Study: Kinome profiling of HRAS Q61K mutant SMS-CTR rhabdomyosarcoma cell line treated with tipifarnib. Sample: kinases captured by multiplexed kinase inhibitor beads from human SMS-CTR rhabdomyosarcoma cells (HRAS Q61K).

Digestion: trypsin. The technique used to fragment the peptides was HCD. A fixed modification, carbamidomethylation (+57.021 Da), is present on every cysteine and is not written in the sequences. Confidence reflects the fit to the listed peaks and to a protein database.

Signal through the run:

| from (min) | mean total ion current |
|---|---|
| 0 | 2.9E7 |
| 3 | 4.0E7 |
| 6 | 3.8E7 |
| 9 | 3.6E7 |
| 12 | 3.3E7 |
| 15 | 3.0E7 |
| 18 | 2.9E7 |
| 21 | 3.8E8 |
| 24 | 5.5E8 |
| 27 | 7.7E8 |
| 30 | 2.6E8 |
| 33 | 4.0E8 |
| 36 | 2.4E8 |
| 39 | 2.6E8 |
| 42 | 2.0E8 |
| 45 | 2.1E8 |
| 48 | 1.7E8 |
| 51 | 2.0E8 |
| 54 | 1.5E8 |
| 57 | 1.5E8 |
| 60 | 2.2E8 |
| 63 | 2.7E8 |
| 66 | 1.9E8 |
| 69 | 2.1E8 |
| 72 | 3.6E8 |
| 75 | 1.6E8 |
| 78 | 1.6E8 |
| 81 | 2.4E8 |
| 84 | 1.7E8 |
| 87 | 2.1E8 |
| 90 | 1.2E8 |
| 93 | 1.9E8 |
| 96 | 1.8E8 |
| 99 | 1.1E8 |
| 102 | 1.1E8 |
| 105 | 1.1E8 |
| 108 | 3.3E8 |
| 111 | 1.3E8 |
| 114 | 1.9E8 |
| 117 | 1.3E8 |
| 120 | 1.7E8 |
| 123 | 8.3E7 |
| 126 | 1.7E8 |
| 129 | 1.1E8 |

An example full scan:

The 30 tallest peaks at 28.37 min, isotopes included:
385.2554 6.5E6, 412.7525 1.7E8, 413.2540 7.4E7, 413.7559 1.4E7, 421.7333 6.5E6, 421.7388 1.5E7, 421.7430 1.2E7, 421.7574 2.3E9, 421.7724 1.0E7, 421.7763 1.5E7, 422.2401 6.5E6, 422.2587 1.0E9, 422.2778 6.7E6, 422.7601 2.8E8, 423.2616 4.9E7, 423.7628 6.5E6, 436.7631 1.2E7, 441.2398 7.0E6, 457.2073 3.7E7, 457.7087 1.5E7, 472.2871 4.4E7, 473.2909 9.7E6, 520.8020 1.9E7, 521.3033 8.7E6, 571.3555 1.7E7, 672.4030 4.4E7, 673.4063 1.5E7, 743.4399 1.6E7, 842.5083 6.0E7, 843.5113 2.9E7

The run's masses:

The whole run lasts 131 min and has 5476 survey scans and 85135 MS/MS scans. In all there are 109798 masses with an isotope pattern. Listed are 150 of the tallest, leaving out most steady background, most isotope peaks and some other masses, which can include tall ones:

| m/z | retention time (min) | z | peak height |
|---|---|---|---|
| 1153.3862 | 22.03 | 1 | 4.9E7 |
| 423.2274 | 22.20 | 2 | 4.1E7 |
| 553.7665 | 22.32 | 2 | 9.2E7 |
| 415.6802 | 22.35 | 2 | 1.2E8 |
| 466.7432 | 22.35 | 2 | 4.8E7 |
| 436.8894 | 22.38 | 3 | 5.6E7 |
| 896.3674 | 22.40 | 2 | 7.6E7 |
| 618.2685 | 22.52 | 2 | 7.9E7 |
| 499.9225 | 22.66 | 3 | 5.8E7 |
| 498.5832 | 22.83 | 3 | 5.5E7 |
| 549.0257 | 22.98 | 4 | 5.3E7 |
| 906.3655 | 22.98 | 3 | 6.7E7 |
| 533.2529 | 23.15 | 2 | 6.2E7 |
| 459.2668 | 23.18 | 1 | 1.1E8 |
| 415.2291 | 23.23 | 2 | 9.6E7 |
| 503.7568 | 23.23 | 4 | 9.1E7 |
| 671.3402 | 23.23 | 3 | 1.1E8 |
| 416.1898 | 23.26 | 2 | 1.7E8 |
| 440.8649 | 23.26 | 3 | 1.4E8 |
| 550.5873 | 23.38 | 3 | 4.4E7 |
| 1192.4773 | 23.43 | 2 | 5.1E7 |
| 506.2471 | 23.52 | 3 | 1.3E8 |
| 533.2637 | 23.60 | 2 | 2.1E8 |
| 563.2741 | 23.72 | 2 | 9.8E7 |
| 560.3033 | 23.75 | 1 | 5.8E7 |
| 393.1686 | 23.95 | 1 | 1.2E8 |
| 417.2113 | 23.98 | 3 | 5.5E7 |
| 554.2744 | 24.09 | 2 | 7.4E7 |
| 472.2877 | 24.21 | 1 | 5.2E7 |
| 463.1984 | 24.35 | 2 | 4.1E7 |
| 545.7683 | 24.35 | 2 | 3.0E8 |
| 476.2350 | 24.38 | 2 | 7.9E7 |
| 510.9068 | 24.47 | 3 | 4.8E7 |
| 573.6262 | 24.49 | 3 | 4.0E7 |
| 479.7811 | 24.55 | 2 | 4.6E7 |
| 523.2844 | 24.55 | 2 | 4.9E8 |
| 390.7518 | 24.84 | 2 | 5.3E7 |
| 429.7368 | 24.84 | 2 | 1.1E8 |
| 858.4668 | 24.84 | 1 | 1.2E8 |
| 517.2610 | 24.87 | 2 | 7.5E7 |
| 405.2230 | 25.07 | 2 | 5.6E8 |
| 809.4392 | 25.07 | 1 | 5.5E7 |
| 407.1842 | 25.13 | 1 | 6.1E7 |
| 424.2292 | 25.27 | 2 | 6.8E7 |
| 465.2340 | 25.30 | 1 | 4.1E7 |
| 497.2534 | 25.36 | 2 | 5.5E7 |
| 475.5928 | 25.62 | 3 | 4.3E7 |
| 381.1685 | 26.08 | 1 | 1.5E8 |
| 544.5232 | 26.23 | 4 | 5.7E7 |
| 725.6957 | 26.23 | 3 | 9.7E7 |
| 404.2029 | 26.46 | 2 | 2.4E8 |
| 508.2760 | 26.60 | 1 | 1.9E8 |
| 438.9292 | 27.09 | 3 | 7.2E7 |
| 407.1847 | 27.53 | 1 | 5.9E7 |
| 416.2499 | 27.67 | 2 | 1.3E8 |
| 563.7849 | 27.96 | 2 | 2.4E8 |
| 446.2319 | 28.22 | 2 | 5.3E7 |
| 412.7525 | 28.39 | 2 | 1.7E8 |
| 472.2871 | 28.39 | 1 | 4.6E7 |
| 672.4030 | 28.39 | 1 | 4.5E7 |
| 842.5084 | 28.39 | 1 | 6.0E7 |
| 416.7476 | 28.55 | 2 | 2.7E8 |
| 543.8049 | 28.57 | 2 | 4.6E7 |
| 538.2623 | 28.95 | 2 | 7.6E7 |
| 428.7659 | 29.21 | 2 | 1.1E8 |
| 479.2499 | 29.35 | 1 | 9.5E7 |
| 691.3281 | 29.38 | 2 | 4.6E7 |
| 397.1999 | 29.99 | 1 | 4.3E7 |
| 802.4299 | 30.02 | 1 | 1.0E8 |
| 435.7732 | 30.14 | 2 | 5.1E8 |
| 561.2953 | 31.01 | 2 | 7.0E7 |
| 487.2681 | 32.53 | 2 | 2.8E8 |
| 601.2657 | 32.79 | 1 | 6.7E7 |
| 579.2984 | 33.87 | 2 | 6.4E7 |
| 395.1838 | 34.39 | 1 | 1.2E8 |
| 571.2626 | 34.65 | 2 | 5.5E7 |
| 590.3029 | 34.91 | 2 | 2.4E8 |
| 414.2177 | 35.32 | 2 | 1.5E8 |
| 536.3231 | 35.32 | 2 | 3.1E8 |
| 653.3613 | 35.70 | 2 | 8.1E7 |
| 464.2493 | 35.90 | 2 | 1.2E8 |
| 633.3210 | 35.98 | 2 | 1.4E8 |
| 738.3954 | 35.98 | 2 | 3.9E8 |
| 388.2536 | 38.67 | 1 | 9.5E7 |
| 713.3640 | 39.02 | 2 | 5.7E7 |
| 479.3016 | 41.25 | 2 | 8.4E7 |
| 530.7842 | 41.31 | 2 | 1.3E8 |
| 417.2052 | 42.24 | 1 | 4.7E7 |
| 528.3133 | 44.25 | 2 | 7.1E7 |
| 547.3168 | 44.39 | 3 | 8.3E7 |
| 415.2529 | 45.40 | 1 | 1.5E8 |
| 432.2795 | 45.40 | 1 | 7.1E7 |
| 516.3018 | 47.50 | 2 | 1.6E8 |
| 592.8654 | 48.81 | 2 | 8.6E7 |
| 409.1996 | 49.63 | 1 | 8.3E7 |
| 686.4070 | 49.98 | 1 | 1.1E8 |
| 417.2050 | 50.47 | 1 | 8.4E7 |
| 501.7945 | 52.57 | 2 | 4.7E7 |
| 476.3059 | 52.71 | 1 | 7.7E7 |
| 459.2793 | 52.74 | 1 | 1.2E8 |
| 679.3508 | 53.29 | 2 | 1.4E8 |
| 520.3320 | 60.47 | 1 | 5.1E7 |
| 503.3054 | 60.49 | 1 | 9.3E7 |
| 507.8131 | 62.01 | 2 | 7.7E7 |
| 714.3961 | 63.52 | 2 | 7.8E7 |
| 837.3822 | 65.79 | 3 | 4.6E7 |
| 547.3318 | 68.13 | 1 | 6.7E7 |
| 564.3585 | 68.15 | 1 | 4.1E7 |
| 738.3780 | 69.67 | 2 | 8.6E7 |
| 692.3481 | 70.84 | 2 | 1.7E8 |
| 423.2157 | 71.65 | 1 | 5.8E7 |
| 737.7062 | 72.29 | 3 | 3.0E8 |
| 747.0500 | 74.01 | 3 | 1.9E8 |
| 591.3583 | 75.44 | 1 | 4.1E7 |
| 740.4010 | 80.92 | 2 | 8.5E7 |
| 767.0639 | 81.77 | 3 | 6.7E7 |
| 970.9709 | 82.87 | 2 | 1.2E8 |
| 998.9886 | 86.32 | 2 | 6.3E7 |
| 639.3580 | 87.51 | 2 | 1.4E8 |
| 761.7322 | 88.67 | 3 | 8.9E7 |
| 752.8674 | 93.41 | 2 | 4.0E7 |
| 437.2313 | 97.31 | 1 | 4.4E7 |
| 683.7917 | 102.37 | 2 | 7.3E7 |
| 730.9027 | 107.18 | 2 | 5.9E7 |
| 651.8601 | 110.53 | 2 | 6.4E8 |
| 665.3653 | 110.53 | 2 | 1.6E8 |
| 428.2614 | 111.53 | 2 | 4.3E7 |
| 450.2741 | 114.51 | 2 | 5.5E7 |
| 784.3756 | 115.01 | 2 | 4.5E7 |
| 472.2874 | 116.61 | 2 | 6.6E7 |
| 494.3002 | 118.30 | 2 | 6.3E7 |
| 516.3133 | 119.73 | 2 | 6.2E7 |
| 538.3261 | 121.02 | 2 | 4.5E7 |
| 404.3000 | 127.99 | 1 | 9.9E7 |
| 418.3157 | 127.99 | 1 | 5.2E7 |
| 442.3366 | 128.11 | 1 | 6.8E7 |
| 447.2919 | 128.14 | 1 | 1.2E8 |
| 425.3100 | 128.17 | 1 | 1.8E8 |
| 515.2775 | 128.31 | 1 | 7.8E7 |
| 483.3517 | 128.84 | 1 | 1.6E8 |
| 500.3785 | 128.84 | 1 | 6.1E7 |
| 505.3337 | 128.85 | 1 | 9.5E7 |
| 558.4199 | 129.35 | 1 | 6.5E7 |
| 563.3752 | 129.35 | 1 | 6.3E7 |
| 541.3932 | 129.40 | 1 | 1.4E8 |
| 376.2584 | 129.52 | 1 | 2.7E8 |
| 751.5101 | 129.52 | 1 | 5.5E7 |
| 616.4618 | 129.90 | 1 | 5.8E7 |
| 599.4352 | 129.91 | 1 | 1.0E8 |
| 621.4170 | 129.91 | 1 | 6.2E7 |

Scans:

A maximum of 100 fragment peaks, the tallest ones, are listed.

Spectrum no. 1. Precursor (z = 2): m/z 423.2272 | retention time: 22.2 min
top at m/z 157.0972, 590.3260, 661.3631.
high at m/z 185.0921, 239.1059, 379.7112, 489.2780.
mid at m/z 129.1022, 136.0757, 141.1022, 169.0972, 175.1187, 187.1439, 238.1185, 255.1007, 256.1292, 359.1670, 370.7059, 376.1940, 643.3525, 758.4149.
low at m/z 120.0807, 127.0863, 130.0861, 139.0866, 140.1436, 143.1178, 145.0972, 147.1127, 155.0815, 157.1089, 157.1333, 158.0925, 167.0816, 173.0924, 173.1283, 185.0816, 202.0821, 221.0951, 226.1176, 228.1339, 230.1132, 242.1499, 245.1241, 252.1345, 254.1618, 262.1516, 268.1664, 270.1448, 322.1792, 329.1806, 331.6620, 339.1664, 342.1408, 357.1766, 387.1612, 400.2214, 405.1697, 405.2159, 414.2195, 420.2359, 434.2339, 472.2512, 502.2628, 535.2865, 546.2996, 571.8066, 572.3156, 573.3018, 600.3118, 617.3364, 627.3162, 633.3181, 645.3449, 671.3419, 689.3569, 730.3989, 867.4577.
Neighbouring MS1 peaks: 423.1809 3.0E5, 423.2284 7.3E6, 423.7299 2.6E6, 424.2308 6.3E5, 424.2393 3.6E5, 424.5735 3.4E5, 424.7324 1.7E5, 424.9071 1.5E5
Peak annotations: 157.10 is a2, 157.11 is y1-H2O, 158.09 is y1-NH3, 167.08 is b2-H2O, 175.12 is y1, 185.09 is b2, 245.12 is y2-NH3, 262.15 is y2, 322.18 is y6-H2O++, 370.71 is y7-H2O++, 379.71 is y7++, 400.22 is b4, 414.22 is precursor-H2O++, 643.35 is y6-H2O, 661.36 is y6, 671.34 is b7, 758.41 is y7
First choice: SPSKSPSR
Assignment confidence: 0.80
Also possible: SPETKQR 0.05; something unlisted 0.15
More than one sequence is compatible with the scan.
Source protein: Isoform 3 of Obscurin (OBSCN, Q5VST9-3), if the peptide is right

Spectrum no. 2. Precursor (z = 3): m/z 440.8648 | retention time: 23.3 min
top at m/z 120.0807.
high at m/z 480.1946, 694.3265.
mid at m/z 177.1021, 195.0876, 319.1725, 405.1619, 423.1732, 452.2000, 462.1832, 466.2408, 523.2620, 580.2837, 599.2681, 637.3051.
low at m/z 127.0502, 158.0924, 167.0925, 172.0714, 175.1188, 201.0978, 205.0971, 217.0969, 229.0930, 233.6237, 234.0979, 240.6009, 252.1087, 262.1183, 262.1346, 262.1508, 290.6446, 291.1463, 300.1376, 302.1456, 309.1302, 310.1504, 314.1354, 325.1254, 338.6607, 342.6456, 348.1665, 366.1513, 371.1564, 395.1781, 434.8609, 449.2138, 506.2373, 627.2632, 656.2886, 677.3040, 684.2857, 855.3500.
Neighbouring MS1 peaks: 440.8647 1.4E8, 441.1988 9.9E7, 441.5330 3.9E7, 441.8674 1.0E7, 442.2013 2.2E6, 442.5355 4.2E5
Peak annotations: 120.08 is immonium F, 158.09 is y1-NH3, 167.09 is a2, 172.07 is internal GGG, 175.12 is y1, 177.10 is internal GF-CO, 195.09 is b2, 205.10 is internal GF, 229.09 is internal GGGG, 233.62 is y4++, 234.10 is b3-H2O, 240.60 is b7++, 252.11 is b3, 262.12 is internal GGF, 262.13 is y5++, 262.15 is y2, 290.64 is y6++, 302.15 is y3-NH3, 309.13 is b4, 310.15 is y7-H2O++, 314.14 is b8++, 319.17 is y3, 338.66 is y8-H2O++, 342.65 is b9++, 366.15 is b5, 371.16 is b10++, 395.18 is a6, 405.16 is b6-H2O, 423.17 is b6, 434.86 is precursor-H2O+++, 449.21 is y4-NH3, 452.20 is a7, 462.18 is b7-H2O, 466.24 is y4, 480.19 is b7, 506.24 is y5-NH3, 523.26 is y5, 580.28 is y6, 599.27 is a8, 627.26 is b8, 637.31 is y7, 656.29 is a9, 677.30 is y8-NH3, 684.29 is b9, 694.33 is y8, 855.35 is b12
First choice: HGGGGGGFGGGGFGSR
Assignment confidence: 0.99
Also possible: none
Source protein: Keratin, type II cytoskeletal 2 epidermal (KRT2, P35908) (or a close relative), a common contaminant

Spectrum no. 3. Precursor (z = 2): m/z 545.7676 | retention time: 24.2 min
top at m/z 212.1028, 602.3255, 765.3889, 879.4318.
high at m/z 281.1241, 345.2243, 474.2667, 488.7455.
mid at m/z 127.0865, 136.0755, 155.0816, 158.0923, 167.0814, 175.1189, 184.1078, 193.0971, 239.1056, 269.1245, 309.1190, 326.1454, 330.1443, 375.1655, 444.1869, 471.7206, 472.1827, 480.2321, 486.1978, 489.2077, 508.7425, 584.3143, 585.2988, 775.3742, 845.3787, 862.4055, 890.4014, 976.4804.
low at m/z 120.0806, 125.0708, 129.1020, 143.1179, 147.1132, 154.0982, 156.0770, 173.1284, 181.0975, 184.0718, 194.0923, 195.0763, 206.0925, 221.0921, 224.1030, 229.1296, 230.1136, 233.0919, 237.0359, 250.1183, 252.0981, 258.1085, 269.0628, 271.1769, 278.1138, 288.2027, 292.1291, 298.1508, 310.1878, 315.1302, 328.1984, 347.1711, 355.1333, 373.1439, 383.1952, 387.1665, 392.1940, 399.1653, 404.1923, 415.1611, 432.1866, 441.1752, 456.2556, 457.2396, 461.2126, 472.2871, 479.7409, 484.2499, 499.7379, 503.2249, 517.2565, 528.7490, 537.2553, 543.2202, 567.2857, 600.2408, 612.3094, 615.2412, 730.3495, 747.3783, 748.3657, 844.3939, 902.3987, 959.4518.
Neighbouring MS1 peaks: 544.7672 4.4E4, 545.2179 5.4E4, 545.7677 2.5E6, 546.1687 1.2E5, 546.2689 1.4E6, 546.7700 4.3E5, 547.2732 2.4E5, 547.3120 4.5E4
Peak annotations: 127.09 is internal GP-CO, 136.08 is immonium Y, 155.08 is internal GP, 158.09 is y1-NH3, 175.12 is y1, 184.11 is a3, 194.09 is b3-H2O, 212.10 is b3, 230.11 is internal QE-CO, 250.12 is internal NY-CO, 258.11 is internal QE, 269.12 is internal GPN, 271.18 is y2-NH3, 278.11 is internal NY, 288.20 is y2, 292.13 is internal YQ, 298.15 is a4, 309.12 is b4-NH3, 315.13 is internal QEG, 326.15 is b4, 328.20 is y3-NH3, 345.22 is y3, 375.17 is internal PNY, 383.20 is y6++, 432.19 is internal GPNY, 456.26 is y4-H2O, 457.24 is y4-NH3, 461.21 is a5, 472.18 is b5-NH3, 474.27 is y4, 479.74 is y8-H2O++, 480.23 is y8-NH3++, 488.75 is y8++, 489.21 is b5, 503.22 is internal PNYQ, 508.74 is y9-NH3++, 517.26 is y9++, 537.26 is precursor-NH3++, 584.31 is y5-H2O, 585.30 is y5-NH3, 600.24 is b6-NH3, 602.33 is y5, 747.38 is y6-H2O, 748.37 is y6-NH3, 765.39 is y6, 862.41 is y7-NH3, 879.43 is y7, 959.45 is y8-NH3, 976.48 is y8
First choice: GGPNYQEGLR
Assignment confidence: 0.99
Also possible: none
Source protein: ATP-citrate synthase (ACLY, P53396)

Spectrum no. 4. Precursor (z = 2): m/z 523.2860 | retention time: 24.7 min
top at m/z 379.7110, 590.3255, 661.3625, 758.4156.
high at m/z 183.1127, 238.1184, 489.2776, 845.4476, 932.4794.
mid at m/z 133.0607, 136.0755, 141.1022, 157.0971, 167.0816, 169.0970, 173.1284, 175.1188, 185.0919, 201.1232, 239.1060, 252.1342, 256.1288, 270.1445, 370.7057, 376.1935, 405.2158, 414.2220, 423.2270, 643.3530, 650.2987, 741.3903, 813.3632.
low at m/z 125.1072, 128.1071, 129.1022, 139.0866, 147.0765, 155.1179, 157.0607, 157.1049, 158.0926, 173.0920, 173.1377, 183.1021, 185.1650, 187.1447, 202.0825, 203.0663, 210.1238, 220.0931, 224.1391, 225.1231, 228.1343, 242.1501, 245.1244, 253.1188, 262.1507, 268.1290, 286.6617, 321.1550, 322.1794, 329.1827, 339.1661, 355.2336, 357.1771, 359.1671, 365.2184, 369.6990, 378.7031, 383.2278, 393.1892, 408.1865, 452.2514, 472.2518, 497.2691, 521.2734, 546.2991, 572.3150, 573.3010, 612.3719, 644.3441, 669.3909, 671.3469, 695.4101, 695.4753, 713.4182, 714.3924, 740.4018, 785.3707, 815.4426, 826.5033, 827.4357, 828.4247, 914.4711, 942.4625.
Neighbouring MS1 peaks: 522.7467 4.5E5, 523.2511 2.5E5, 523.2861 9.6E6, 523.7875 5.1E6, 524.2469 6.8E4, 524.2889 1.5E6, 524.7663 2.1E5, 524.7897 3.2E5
Peak annotations: 141.10 is internal PA-CO, 157.10 is internal SP-CO, 158.09 is y1-NH3, 167.08 is internal SP-H2O, 169.10 is internal PA, 173.09 is internal AT, 173.13 is a2, 175.12 is y1, 183.11 is b2-H2O, 185.09 is internal SP, 201.12 is b2, 202.08 is internal NS, 228.13 is internal LN, 238.12 is internal SPA-H2O, 245.12 is y2-NH3, 256.13 is internal SPA, 262.15 is y2, 270.14 is b3-H2O, 286.66 is y5-H2O++, 322.18 is y6-H2O++, 329.18 is internal TLN, 357.18 is internal SPAT, 359.17 is y3-NH3, 370.71 is y7-H2O++, 376.19 is y3, 379.71 is y7++, 383.23 is internal PATL, 414.22 is y8-H2O++, 423.23 is y8++, 472.25 is y4-NH3, 489.28 is y4, 497.27 is internal PATLN, 572.32 is y5-H2O, 573.30 is y5-NH3, 590.33 is y5, 643.35 is y6-H2O, 661.36 is y6, 740.40 is y7-H2O, 741.39 is y7-NH3, 758.42 is y7, 827.44 is y8-H2O, 828.42 is y8-NH3, 845.45 is y8, 914.47 is y9-H2O, 932.48 is y9
First choice: LSSPATLNSR
Assignment confidence: 0.99
Also possible: none
Source protein: Trypsin (P00761, Sus scrofa), a common contaminant

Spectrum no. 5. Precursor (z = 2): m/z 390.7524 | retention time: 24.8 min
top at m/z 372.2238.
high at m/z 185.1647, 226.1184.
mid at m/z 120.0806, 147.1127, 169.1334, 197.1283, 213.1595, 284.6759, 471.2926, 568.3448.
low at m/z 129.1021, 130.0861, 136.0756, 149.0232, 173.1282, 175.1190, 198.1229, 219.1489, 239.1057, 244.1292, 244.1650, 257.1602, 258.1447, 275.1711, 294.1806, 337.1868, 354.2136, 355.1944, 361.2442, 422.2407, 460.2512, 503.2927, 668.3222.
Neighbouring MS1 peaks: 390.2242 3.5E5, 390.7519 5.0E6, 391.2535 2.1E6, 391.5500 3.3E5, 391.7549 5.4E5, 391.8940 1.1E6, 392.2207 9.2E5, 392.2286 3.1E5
Peak annotations: 129.10 is y1-H2O, 130.09 is y1-NH3, 147.11 is y1, 169.13 is internal PV-CO, 185.16 is a2, 197.13 is internal PV, 198.12 is internal PQ-CO, 213.16 is b2, 226.12 is internal PQ, 257.16 is y2-H2O, 258.14 is y2-NH3, 275.17 is y2, 284.68 is y5++, 294.18 is internal PVP, 354.21 is y3-H2O, 355.19 is y3-NH3, 372.22 is y3, 422.24 is internal PVPQ, 471.29 is y4, 568.34 is y5
First choice: VLPVPQK
Assignment confidence: 0.95
Also possible: none
Source protein: Beta-casein (CSN2, P02666, Bos taurus), a common contaminant

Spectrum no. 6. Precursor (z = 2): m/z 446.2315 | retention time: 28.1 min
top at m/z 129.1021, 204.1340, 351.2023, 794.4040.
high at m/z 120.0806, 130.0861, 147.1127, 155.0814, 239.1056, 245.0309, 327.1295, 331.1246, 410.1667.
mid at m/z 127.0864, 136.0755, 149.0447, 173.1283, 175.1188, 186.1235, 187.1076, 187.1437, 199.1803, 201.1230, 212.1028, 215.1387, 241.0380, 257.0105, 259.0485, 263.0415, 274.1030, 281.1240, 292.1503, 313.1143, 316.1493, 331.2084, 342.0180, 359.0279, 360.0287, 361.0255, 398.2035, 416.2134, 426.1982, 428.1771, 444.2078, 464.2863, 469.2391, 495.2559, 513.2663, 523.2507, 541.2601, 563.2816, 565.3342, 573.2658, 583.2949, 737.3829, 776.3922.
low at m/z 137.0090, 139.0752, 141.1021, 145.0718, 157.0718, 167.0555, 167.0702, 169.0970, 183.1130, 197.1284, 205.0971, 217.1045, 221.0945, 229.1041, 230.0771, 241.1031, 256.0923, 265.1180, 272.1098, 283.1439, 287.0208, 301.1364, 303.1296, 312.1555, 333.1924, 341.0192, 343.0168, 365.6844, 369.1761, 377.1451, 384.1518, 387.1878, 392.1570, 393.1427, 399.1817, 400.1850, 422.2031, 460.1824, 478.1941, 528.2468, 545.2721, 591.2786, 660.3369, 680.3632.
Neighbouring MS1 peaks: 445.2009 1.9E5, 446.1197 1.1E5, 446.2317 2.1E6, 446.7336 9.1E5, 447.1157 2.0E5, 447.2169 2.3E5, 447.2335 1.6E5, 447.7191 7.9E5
Peak annotations: 120.08 is immonium F, 127.09 is a2, 129.10 is y1-H2O, 130.09 is y1-NH3, 147.11 is y1, 155.08 is b2, 186.12 is y2-H2O, 187.11 is y2-NH3, 187.14 is internal TI-CO, 197.13 is internal TI-H2O, 204.13 is y2, 205.10 is internal FG, 212.10 is b3, 215.14 is internal TI, 230.08 is internal GGD, 256.09 is internal GDT-H2O, 274.10 is internal GDT, 327.13 is b4, 331.12 is internal GGDT, 333.19 is y3-H2O, 351.20 is y3, 387.19 is internal GDTI, 400.19 is a5, 410.17 is b5-H2O, 428.18 is b5, 464.29 is y4, 513.27 is a6, 523.25 is b6-H2O, 541.26 is b6, 565.33 is y5, 680.36 is y6, 737.38 is y7, 776.39 is y8-H2O, 794.40 is y8
First choice: PGGDTIFGK
Assignment confidence: 0.99
Also possible: none
Source protein: Adenosine 5'-monophosphoramidase HINT1 (HINT1, P49773)

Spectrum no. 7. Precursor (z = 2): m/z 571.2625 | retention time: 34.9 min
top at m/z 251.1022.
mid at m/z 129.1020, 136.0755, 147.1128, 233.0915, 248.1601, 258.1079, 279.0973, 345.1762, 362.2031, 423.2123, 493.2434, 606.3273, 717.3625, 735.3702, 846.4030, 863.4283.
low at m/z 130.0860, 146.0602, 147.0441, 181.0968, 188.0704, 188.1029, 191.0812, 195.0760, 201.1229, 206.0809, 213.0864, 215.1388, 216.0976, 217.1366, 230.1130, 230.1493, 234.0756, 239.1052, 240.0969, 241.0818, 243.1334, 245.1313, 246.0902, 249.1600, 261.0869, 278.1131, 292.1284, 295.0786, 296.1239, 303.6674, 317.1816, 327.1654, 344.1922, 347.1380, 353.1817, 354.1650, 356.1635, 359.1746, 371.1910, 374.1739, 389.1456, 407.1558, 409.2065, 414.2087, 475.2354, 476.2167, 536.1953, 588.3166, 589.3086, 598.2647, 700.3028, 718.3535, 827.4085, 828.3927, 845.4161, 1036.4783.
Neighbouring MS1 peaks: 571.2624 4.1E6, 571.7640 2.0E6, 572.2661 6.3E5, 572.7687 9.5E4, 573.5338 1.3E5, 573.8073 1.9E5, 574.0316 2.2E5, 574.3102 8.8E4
Peak annotations: 129.10 is y1-H2O, 130.09 is y1-NH3, 136.08 is immonium Y, 147.11 is y1, 188.10 is internal NT-CO, 215.14 is internal EL-CO, 216.10 is internal NT, 217.14 is internal LM-CO, 230.11 is internal QE-CO, 230.15 is y2-H2O, 240.10 is internal QE-H2O, 243.13 is internal EL, 245.13 is internal LM, 246.09 is internal MN, 248.16 is y2, 251.10 is a2, 258.11 is internal QE, 261.09 is b2-H2O, 279.10 is b2, 292.13 is internal YQ, 303.67 is y5++, 344.19 is y3-H2O, 345.18 is y3-NH3, 347.14 is internal MNT, 353.18 is internal QEL-H2O, 356.16 is internal ELM-H2O, 359.17 is internal LMN, 362.20 is y3, 371.19 is internal QEL, 374.17 is internal ELM, 389.15 is b3-H2O, 407.16 is b3, 423.21 is y7-H2O++, 475.24 is y4-H2O, 476.22 is y4-NH3, 493.24 is y4, 536.20 is b4, 588.32 is y5-H2O, 606.33 is y5, 717.36 is y6-H2O, 735.37 is y6, 845.42 is y7-H2O, 846.40 is y7-NH3, 863.43 is y7
First choice: DYQELMNTK
Assignment confidence: 0.99
Also possible: none
Source protein: Keratin, type II cytoskeletal 1 (KRT1, P04264) (or a close relative), a common contaminant

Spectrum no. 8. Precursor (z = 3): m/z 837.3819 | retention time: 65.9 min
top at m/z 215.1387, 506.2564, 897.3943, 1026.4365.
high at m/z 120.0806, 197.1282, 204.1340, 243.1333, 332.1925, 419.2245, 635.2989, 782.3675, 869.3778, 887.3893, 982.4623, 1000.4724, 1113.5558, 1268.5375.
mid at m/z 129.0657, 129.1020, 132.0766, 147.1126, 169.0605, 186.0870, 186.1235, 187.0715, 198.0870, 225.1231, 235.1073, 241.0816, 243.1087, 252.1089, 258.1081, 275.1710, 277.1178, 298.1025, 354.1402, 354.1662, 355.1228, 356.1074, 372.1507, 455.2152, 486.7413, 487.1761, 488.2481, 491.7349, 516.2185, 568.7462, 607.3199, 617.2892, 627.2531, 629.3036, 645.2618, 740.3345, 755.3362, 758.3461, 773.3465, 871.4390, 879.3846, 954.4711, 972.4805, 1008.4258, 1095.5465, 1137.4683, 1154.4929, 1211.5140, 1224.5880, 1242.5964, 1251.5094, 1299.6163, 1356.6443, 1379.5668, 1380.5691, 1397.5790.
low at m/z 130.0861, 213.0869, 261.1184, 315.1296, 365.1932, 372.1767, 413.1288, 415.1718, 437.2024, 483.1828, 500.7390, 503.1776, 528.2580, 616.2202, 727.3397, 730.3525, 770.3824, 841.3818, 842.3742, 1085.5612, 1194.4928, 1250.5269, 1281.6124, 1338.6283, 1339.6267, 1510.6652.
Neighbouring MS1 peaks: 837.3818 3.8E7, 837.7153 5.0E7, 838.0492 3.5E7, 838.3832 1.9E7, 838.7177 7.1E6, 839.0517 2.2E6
Peak annotations: 120.08 is immonium F, 129.07 is internal GA, 129.10 is y1-H2O, 130.09 is y1-NH3, 147.11 is y1, 169.06 is internal EG-H2O, 186.09 is internal GQ, 186.12 is y2-H2O, 187.07 is internal EG, 204.13 is y2, 215.14 is a2, 225.12 is b2-H2O, 243.11 is internal GGQ, 243.13 is b2, 252.11 is internal HN, 258.11 is internal QE, 275.17 is y3, 277.12 is internal FE, 315.13 is internal GQE, 332.19 is y4, 354.17 is b3-H2O, 365.19 is internal HNL, 372.15 is internal EGGQ, 372.18 is b3, 415.17 is internal YHN, 419.22 is y5, 455.22 is b4-H2O, 488.25 is y6-H2O, 491.73 is b8-H2O++, 500.74 is b8++, 506.26 is y6, 516.22 is internal TYHN, 528.26 is internal YHNL, 568.75 is y11-H2O++, 617.29 is y7-H2O, 635.30 is y7, 755.34 is b6-H2O, 773.35 is b6, 782.37 is y8, 869.38 is b7-H2O, 879.38 is y9-H2O, 887.39 is b7, 897.39 is y9, 972.48 is a8, 982.46 is b8-H2O, 1000.47 is b8, 1008.43 is y10-H2O, 1026.44 is y10, 1085.56 is a9, 1095.55 is b9-H2O, 1113.56 is b9, 1137.47 is y11-NH3, 1154.49 is y11, 1194.49 is y12-NH3, 1211.51 is y12, 1224.59 is b10-H2O, 1242.60 is b10, 1250.53 is y13-H2O, 1251.51 is y13-NH3, 1268.54 is y13, 1281.61 is b11-H2O, 1299.62 is b11, 1338.63 is b12-H2O, 1339.63 is b12-NH3, 1356.64 is b12, 1379.57 is y14-H2O, 1380.57 is y14-H2O isotope, 1397.58 is y14, 1510.67 is y15
First choice: EIETYHNLLEGGQEDFESSGAGK
Assignment confidence: 0.99
Also possible: none
Source protein: Keratin, type I cytoskeletal 9 (KRT9, P35527) (or a close relative), a common contaminant

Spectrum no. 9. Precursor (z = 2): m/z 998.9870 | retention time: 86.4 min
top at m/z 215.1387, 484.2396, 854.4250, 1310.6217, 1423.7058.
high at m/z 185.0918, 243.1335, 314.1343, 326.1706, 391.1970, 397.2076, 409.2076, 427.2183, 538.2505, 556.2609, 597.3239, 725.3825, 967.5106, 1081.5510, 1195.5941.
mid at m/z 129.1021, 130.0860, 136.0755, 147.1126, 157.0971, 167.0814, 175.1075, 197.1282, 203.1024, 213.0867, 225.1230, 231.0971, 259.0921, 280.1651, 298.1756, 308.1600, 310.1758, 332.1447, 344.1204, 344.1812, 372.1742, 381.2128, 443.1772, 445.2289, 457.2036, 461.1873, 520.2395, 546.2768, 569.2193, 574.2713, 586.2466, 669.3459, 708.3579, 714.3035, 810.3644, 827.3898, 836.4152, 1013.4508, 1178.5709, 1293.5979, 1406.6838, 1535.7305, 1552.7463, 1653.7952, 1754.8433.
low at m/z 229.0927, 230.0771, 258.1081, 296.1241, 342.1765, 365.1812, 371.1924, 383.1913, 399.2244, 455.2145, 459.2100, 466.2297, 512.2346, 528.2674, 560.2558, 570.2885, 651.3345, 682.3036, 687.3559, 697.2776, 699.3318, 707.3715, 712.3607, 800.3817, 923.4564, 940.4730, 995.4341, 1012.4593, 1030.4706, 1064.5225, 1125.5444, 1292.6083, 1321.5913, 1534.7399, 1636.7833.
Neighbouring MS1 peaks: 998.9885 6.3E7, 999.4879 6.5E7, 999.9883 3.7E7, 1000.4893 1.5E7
Peak annotations: 129.10 is y1-H2O, 130.09 is y1-NH3, 136.08 is immonium Y, 147.11 is y1, 175.11 is internal TT-CO, 185.09 is internal TT-H2O, 203.10 is internal TT, 213.09 is internal TE-H2O, 215.14 is a2, 225.12 is b2-H2O, 229.09 is internal NN, 230.08 is internal DN, 231.10 is internal TE, 243.13 is b2, 258.11 is internal EQ, 310.18 is y2, 314.13 is internal TTE-H2O, 326.17 is b3-H2O, 332.14 is internal TTE, 342.18 is internal NNI, 344.12 is internal DNN, 344.18 is b3, 371.19 is internal IEQ, 397.21 is y3, 427.22 is b4-H2O, 445.23 is b4, 457.20 is internal IDNN, 459.21 is internal TEID, 466.23 is y4-H2O, 484.24 is y4, 546.28 is a5, 556.26 is b5-H2O, 574.27 is b5, 597.32 is y5, 669.35 is b6-H2O, 687.36 is b6, 707.37 is y6-H2O, 708.36 is y6-NH3, 712.36 is y12++, 725.38 is y6, 836.42 is y7-H2O, 854.43 is y7, 967.51 is y8, 1012.46 is b9-H2O, 1013.45 is b9-NH3, 1030.47 is b9, 1064.52 is y9-NH3, 1081.55 is y9, 1125.54 is b10-H2O, 1178.57 is y10-NH3, 1195.59 is y10, 1292.61 is y11-H2O, 1293.60 is y11-NH3, 1310.62 is y11, 1406.68 is y12-NH3, 1423.71 is y12, 1534.74 is y13-H2O, 1535.73 is y13-NH3, 1552.75 is y13, 1653.80 is y14, 1754.84 is y15
First choice: ELTTEIDNNIEQISSYK
Assignment confidence: 0.99
Also possible: none
Source protein: Keratin, type I cytoskeletal 10 (KRT10, P13645) (or a close relative), a common contaminant

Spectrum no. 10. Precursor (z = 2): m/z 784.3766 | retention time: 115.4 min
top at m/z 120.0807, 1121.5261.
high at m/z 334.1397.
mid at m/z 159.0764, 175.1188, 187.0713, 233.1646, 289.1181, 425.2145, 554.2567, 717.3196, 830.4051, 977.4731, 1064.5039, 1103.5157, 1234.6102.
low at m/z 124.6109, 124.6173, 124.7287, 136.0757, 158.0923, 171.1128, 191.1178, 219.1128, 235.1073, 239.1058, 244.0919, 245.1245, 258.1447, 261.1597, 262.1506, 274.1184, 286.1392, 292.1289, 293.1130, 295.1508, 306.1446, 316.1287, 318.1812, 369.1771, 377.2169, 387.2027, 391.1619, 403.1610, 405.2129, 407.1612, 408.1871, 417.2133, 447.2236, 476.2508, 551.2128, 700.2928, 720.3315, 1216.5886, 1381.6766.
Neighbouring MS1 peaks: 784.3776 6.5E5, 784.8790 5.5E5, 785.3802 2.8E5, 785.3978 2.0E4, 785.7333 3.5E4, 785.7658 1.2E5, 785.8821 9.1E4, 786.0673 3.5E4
Peak annotations: 120.08 is immonium F, 136.08 is immonium Y, 158.09 is y1-NH3, 159.08 is a2, 171.11 is internal LG, 175.12 is y1, 187.07 is b2, 191.12 is internal AF-CO, 219.11 is internal AF, 233.16 is internal FL-CO, 235.11 is internal SF, 245.12 is y2-NH3, 258.14 is internal LGS, 261.16 is internal FL, 262.15 is y2, 274.12 is internal GSF-H2O, 292.13 is internal GSF, 293.11 is internal YE, 306.14 is a3, 316.13 is b3-H2O, 318.18 is internal FLG, 334.14 is b3, 405.21 is internal FLGS, 408.19 is y3-NH3, 425.21 is y3, 447.22 is b4, 554.26 is y4, 700.29 is y5-NH3, 717.32 is y5, 720.33 is b7-H2O, 830.41 is y6, 977.47 is y7, 1064.50 is y8, 1103.52 is y9-H2O, 1121.53 is y9, 1216.59 is y10-H2O, 1234.61 is y10, 1381.68 is y11
First choice: DAFLGSFLYEYSR
Assignment confidence: 0.99
Also possible: none
Source protein: Albumin (ALB, P02769, Bos taurus), a common contaminant

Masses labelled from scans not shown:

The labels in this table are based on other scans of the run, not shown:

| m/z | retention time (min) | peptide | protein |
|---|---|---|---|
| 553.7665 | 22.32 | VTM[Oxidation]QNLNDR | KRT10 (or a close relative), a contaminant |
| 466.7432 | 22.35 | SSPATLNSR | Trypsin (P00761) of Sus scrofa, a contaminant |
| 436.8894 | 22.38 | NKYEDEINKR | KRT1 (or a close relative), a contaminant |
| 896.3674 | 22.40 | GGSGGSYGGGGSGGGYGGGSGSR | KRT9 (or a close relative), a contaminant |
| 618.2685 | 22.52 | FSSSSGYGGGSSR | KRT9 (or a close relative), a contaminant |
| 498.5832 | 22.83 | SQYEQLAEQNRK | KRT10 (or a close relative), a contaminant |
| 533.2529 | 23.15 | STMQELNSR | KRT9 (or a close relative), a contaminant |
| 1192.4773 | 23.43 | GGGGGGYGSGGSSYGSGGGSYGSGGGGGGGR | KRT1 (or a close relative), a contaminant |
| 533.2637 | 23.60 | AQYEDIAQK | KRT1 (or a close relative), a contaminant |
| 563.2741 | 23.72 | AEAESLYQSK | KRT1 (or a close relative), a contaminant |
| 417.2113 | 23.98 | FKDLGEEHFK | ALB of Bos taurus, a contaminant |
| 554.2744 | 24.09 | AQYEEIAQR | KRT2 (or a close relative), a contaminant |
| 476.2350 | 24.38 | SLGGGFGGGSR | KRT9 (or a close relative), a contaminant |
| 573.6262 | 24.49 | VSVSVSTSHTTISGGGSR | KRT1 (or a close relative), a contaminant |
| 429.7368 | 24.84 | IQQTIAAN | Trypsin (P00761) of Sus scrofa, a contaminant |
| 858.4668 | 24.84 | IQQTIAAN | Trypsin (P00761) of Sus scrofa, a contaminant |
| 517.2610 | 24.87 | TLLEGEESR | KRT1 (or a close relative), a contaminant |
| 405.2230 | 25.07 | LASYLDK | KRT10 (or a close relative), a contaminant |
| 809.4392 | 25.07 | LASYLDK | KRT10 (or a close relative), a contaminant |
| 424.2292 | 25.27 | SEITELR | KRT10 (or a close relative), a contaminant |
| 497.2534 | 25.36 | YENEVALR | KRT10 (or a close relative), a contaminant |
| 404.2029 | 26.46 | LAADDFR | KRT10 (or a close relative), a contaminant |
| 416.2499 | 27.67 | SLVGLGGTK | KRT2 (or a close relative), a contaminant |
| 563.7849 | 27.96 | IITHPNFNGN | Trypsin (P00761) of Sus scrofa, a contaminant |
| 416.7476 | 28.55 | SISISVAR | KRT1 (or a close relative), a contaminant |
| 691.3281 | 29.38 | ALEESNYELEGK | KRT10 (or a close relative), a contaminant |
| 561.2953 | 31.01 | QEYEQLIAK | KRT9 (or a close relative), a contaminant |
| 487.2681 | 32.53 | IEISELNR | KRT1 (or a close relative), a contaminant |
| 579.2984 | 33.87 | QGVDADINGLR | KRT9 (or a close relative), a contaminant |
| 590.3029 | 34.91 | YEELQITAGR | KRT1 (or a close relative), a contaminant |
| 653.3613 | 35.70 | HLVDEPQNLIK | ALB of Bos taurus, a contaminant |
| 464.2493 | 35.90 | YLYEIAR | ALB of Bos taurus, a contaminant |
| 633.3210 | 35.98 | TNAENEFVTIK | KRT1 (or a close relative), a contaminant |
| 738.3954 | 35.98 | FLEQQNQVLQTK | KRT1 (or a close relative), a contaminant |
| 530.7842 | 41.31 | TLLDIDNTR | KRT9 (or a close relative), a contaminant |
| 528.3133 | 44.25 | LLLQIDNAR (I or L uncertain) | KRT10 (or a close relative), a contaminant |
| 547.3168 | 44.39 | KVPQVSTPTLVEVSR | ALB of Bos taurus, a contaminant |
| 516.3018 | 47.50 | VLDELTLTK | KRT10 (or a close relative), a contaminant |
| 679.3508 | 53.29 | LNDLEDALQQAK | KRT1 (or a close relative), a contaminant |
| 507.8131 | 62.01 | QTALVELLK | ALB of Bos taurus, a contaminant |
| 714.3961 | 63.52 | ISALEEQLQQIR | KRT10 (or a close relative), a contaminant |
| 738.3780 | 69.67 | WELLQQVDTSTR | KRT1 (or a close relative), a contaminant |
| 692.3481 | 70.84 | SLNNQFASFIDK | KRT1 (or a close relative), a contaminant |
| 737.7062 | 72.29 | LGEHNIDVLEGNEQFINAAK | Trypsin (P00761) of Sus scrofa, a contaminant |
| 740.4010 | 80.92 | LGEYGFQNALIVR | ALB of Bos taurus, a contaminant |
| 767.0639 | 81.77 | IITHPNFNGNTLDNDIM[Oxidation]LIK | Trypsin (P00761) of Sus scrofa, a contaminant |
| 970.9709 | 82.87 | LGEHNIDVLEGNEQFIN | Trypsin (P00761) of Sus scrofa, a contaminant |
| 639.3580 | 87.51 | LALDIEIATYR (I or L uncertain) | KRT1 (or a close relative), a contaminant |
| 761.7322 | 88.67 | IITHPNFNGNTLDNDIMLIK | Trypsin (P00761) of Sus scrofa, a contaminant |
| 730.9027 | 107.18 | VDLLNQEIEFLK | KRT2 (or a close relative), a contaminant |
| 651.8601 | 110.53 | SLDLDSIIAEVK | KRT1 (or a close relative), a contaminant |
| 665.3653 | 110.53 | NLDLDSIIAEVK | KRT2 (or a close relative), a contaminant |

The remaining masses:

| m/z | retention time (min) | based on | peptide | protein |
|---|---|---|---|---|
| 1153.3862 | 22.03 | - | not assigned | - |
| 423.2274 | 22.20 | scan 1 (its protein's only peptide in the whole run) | SPSKSPSR (uncertain) | OBSCN, if the peptide is right (rests on one peptide) |
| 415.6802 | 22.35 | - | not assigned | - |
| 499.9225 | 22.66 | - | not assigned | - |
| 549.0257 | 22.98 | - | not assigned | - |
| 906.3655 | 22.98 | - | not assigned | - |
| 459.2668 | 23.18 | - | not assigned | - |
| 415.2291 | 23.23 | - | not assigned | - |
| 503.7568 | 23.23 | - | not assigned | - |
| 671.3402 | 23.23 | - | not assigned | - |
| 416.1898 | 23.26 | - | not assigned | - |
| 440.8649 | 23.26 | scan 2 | HGGGGGGFGGGGFGSR | KRT2 (or a close relative), a contaminant |
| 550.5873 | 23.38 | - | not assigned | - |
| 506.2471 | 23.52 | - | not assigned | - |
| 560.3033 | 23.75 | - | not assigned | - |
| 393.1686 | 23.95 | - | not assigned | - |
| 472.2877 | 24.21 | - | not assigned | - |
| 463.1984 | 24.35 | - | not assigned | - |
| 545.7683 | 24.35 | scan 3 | GGPNYQEGLR | ACLY |
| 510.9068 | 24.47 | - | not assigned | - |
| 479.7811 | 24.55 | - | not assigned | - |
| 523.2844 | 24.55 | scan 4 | LSSPATLNSR | Trypsin (P00761) of Sus scrofa, a contaminant |
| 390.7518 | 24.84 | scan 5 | VLPVPQK | CSN2 of Bos taurus, a contaminant |
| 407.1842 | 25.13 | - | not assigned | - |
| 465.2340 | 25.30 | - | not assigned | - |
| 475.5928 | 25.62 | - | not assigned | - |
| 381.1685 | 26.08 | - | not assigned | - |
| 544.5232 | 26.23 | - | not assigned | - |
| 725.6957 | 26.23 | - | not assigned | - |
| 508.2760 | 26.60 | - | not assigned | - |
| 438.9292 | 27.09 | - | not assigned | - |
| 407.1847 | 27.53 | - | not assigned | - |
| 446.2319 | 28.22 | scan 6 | PGGDTIFGK | HINT1 |
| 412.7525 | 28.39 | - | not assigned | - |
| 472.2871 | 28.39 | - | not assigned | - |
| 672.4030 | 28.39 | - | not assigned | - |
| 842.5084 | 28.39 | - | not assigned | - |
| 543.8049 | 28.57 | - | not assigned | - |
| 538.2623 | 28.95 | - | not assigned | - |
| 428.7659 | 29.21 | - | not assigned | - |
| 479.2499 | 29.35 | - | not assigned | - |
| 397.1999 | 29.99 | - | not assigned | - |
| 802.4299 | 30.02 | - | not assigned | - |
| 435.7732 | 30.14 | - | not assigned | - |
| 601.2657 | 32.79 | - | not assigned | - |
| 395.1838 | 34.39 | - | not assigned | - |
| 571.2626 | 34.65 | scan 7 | DYQELMNTK | KRT1 (or a close relative), a contaminant |
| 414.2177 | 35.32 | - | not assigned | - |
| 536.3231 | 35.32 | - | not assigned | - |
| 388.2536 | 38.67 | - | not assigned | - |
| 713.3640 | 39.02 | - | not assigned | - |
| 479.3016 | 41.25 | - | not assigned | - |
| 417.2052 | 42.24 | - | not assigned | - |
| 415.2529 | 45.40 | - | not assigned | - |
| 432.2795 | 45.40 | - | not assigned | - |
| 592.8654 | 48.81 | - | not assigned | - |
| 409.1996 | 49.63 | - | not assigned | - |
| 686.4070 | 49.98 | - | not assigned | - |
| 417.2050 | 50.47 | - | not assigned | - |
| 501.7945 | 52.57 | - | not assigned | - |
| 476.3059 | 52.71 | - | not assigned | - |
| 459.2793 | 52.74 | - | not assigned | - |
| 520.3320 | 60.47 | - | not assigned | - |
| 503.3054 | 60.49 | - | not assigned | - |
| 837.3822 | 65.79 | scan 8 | EIETYHNLLEGGQEDFESSGAGK | KRT9 (or a close relative), a contaminant |
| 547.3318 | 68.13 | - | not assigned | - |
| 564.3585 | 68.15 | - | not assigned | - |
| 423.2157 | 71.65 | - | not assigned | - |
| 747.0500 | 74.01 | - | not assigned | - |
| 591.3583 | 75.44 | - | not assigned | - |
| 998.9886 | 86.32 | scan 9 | ELTTEIDNNIEQISSYK | KRT10 (or a close relative), a contaminant |
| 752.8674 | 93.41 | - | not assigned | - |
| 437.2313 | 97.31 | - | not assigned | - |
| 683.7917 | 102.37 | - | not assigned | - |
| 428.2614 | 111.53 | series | probably a PEG-type polymer or detergent, in a series with steps of C2H4O | - |
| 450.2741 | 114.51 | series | probably a PEG-type polymer or detergent, in a series with steps of C2H4O | - |
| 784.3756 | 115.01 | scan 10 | DAFLGSFLYEYSR | ALB of Bos taurus, a contaminant |
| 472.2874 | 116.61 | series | probably a PEG-type polymer or detergent, in a series with steps of C2H4O | - |
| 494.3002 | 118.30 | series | probably a PEG-type polymer or detergent, in a series with steps of C2H4O | - |
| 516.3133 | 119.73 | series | probably a PEG-type polymer or detergent, in a series with steps of C2H4O | - |
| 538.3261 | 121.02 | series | probably a PEG-type polymer or detergent, in a series with steps of C2H4O | - |
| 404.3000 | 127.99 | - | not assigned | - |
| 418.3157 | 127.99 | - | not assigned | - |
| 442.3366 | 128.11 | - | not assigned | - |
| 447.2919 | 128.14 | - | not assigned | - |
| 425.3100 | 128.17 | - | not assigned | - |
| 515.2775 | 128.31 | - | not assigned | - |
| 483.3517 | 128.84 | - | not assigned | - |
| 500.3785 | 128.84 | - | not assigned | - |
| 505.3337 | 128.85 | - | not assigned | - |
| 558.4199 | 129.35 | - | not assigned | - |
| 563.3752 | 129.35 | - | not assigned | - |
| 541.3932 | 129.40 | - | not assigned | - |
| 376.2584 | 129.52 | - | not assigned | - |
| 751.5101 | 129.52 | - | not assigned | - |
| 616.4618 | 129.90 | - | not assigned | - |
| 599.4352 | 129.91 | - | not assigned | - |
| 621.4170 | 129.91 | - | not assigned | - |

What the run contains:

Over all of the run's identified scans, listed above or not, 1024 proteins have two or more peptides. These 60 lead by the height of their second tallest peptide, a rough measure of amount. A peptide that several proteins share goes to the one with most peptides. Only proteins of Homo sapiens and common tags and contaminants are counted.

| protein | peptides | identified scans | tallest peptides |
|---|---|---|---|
| Trypsin (P00761, Sus scrofa), a common contaminant | 62 | 369 | 2.3E9 4.9E8 3.0E8 |
| Keratin, type II cytoskeletal 1 (KRT1, P04264), a common contaminant | 165 | 685 | 6.4E8 4.5E8 3.9E8 |
| Keratin, type I cytoskeletal 10 (KRT10, P13645), a common contaminant | 147 | 454 | 5.6E8 3.6E8 2.4E8 |
| Keratin, type II cytoskeletal 2 epidermal (KRT2, P35908), a common contaminant | 132 | 413 | 1.6E8 1.6E8 1.4E8 |
| Keratin, type I cytoskeletal 9 (KRT9, P35527), a common contaminant | 122 | 536 | 1.6E8 1.3E8 7.9E7 |
| Albumin (ALB, P02769, Bos taurus), a common contaminant | 84 | 244 | 1.9E8 1.2E8 9.0E7 |
| Beta-casein (CSN2, P02666, Bos taurus), a common contaminant | 5 | 10 | 7.6E7 5.3E7 3.6E6 |
| Cyclin-dependent kinase 6 (CDK6, Q00534) | 46 | 99 | 2.7E7 2.3E7 2.0E7 |
| Adenosine 5'-monophosphoramidase HINT1 (HINT1, P49773) | 21 | 63 | 5.3E7 2.3E7 2.2E7 |
| Casein kinase II subunit alpha (CSNK2A1, P68400) | 64 | 134 | 2.2E7 2.1E7 1.7E7 |
| Keratin, type II cytoskeletal 5 (KRT5, P13647), a common contaminant | 49 | 103 | 3.7E7 2.1E7 1.8E7 |
| Alpha-S1-casein (CSN1S1, P02662, Bos taurus), a common contaminant | 28 | 72 | 3.6E7 2.0E7 1.3E7 |
| Keratin, type I cytoskeletal 14 (KRT14, P02533), a common contaminant | 41 | 111 | 2.0E7 1.5E7 1.5E7 |
| Aldehyde dehydrogenase X, mitochondrial (ALDH1B1, P30837) | 81 | 156 | 1.4E7 1.4E7 1.2E7 |
| Casein kinase II subunit beta (CSNK2B, P67870) | 28 | 51 | 1.6E7 1.4E7 1.1E7 |
| Transitional endoplasmic reticulum ATPase (VCP, P55072) | 113 | 240 | 1.3E7 1.3E7 1.1E7 |
| Mitogen-activated protein kinase 1 (MAPK1, P28482) | 67 | 148 | 1.7E7 1.3E7 1.1E7 |
| cAMP-dependent protein kinase catalytic subunit alpha (PRKACA, P17612) | 24 | 35 | 1.4E7 1.3E7 1.2E7 |
| Tubulin alpha-1B chain (TUBA1B, P68363) (or a close relative) | 76 | 125 | 1.3E7 1.0E7 1.0E7 |
| Calcium/calmodulin-dependent protein kinase type II subunit gamma (CAMK2G, Q13555) | 61 | 108 | 1.8E7 1.0E7 8.6E6 |
| Keratin, type II cytoskeletal 6A (KRT6A, P02538), a common contaminant | 29 | 43 | 1.2E7 1.0E7 8.3E6 |
| Tyrosine-protein kinase Yes (YES1, P07947) | 44 | 71 | 9.8E6 9.7E6 6.4E6 |
| Alpha-S2-casein (CSN1S2, P02663, Bos taurus), a common contaminant | 15 | 24 | 1.1E7 9.6E6 5.6E6 |
| Cyclin-dependent kinase 1 (CDK1, P06493) | 37 | 107 | 9.3E6 9.1E6 8.8E6 |
| Hornerin (HRNR, Q86YZ3), a common contaminant | 30 | 48 | 1.8E7 9.0E6 4.3E6 |
| Vimentin (VIM, P08670) | 43 | 75 | 9.6E6 8.2E6 4.2E6 |
| DNA-dependent protein kinase catalytic subunit (PRKDC, P78527) | 286 | 431 | 9.7E6 7.8E6 7.0E6 |
| Dual specificity mitogen-activated protein kinase kinase 1 (MAP2K1, Q02750) | 49 | 98 | 1.5E7 7.5E6 7.1E6 |
| Tubulin beta chain (TUBB, P07437) | 72 | 148 | 1.2E7 7.1E6 6.2E6 |
| Calcium/calmodulin-dependent protein kinase type II subunit delta (CAMK2D, Q13557) | 20 | 44 | 1.6E7 7.1E6 5.4E6 |
| Focal adhesion kinase 1 (PTK2, Q05397) | 75 | 115 | 1.1E7 7.0E6 6.7E6 |
| Casein kinase I isoform alpha (CSNK1A1, P48729) | 22 | 47 | 1.1E7 6.7E6 5.5E6 |
| Bifunctional phosphoribosylaminoimidazole carboxylase/phosphoribosylaminoimidazole succinocarboxamide synthetase (PAICS, P22234) | 32 | 49 | 7.8E6 6.6E6 4.8E6 |
| ADP/ATP translocase 2 (SLC25A5, P05141) | 25 | 35 | 1.0E7 6.4E6 5.2E6 |
| Glycogen synthase kinase-3 beta (GSK3B, P49841) | 46 | 66 | 6.7E6 6.2E6 5.3E6 |
| ATP-citrate synthase (ACLY, P53396) | 72 | 120 | 3.0E8 6.0E6 4.1E6 |
| Non-selective voltage-gated ion channel VDAC2 (VDAC2, P45880) | 21 | 39 | 6.7E6 6.0E6 5.5E6 |
| Nucleoside diphosphate kinase, mitochondrial (NME4, O00746) | 15 | 24 | 5.9E6 5.6E6 3.6E6 |
| Pyridoxal kinase (PDXK, O00764) | 31 | 45 | 5.7E6 5.2E6 4.1E6 |
| Small ribosomal subunit protein uS15 (RPS13, P62277) | 12 | 18 | 5.6E6 5.2E6 3.0E6 |
| Ribosomal protein S6 kinase alpha-3 (RPS6KA3, P51812) | 62 | 90 | 7.1E6 5.1E6 5.0E6 |
| Serine/threonine-protein kinase Nek9 (NEK9, Q8TD19) | 35 | 51 | 6.1E6 5.1E6 3.4E6 |
| Exportin-1 (XPO1, O14980) | 86 | 148 | 6.9E6 4.9E6 3.6E6 |
| Elongation factor 1-alpha 1 (EEF1A1, P68104) (or a close relative) | 25 | 48 | 5.7E6 4.9E6 4.8E6 |
| Glyceraldehyde-3-phosphate dehydrogenase (GAPDH, P04406) | 25 | 38 | 6.4E6 4.9E6 3.2E6 |
| Actin, cytoplasmic 2 (ACTG1, P63261) | 28 | 53 | 9.1E6 4.7E6 2.8E6 |
| Keratin, type I cytoskeletal 16 (KRT16, P08779), a common contaminant | 28 | 44 | 5.2E6 4.6E6 2.5E6 |
| Prohibitin-2 (PHB2, Q99623) | 27 | 35 | 5.9E6 4.3E6 3.4E6 |
| S-methyl-5'-thioadenosine phosphorylase (MTAP, Q13126) | 26 | 39 | 6.1E6 4.2E6 3.1E6 |
| Importin-7 (IPO7, O95373) | 73 | 106 | 4.1E6 3.9E6 2.1E6 |
| Transportin-1 (TNPO1, Q92973) | 57 | 87 | 4.2E6 3.9E6 3.8E6 |
| Heterogeneous nuclear ribonucleoprotein H (HNRNPH1, P31943) | 22 | 31 | 6.7E6 3.9E6 1.3E6 |
| Tubulin beta-4B chain (TUBB4B, P68371) | 8 | 24 | 5.9E6 3.9E6 1.2E6 |
| MICOS complex subunit MIC60 (IMMT, Q16891) | 43 | 79 | 4.8E6 3.8E6 3.4E6 |
| cGMP-dependent protein kinase 1 (PRKG1, Q13976) | 42 | 70 | 4.0E6 3.6E6 3.4E6 |
| Exportin-2 (CSE1L, P55060) | 71 | 99 | 4.5E6 3.5E6 2.8E6 |
| Nucleolysin TIAR (TIAL1, Q01085) | 39 | 64 | 4.7E6 3.5E6 3.1E6 |
| Heat shock cognate 71 kDa protein (HSPA8, P11142) | 37 | 63 | 3.9E6 3.5E6 3.5E6 |
| Deoxycytidine kinase (DCK, P27707) | 12 | 17 | 3.9E6 3.5E6 3.0E6 |
| Mitogen-activated protein kinase 8 (MAPK8, P45983) | 25 | 39 | 3.8E6 3.4E6 2.8E6 |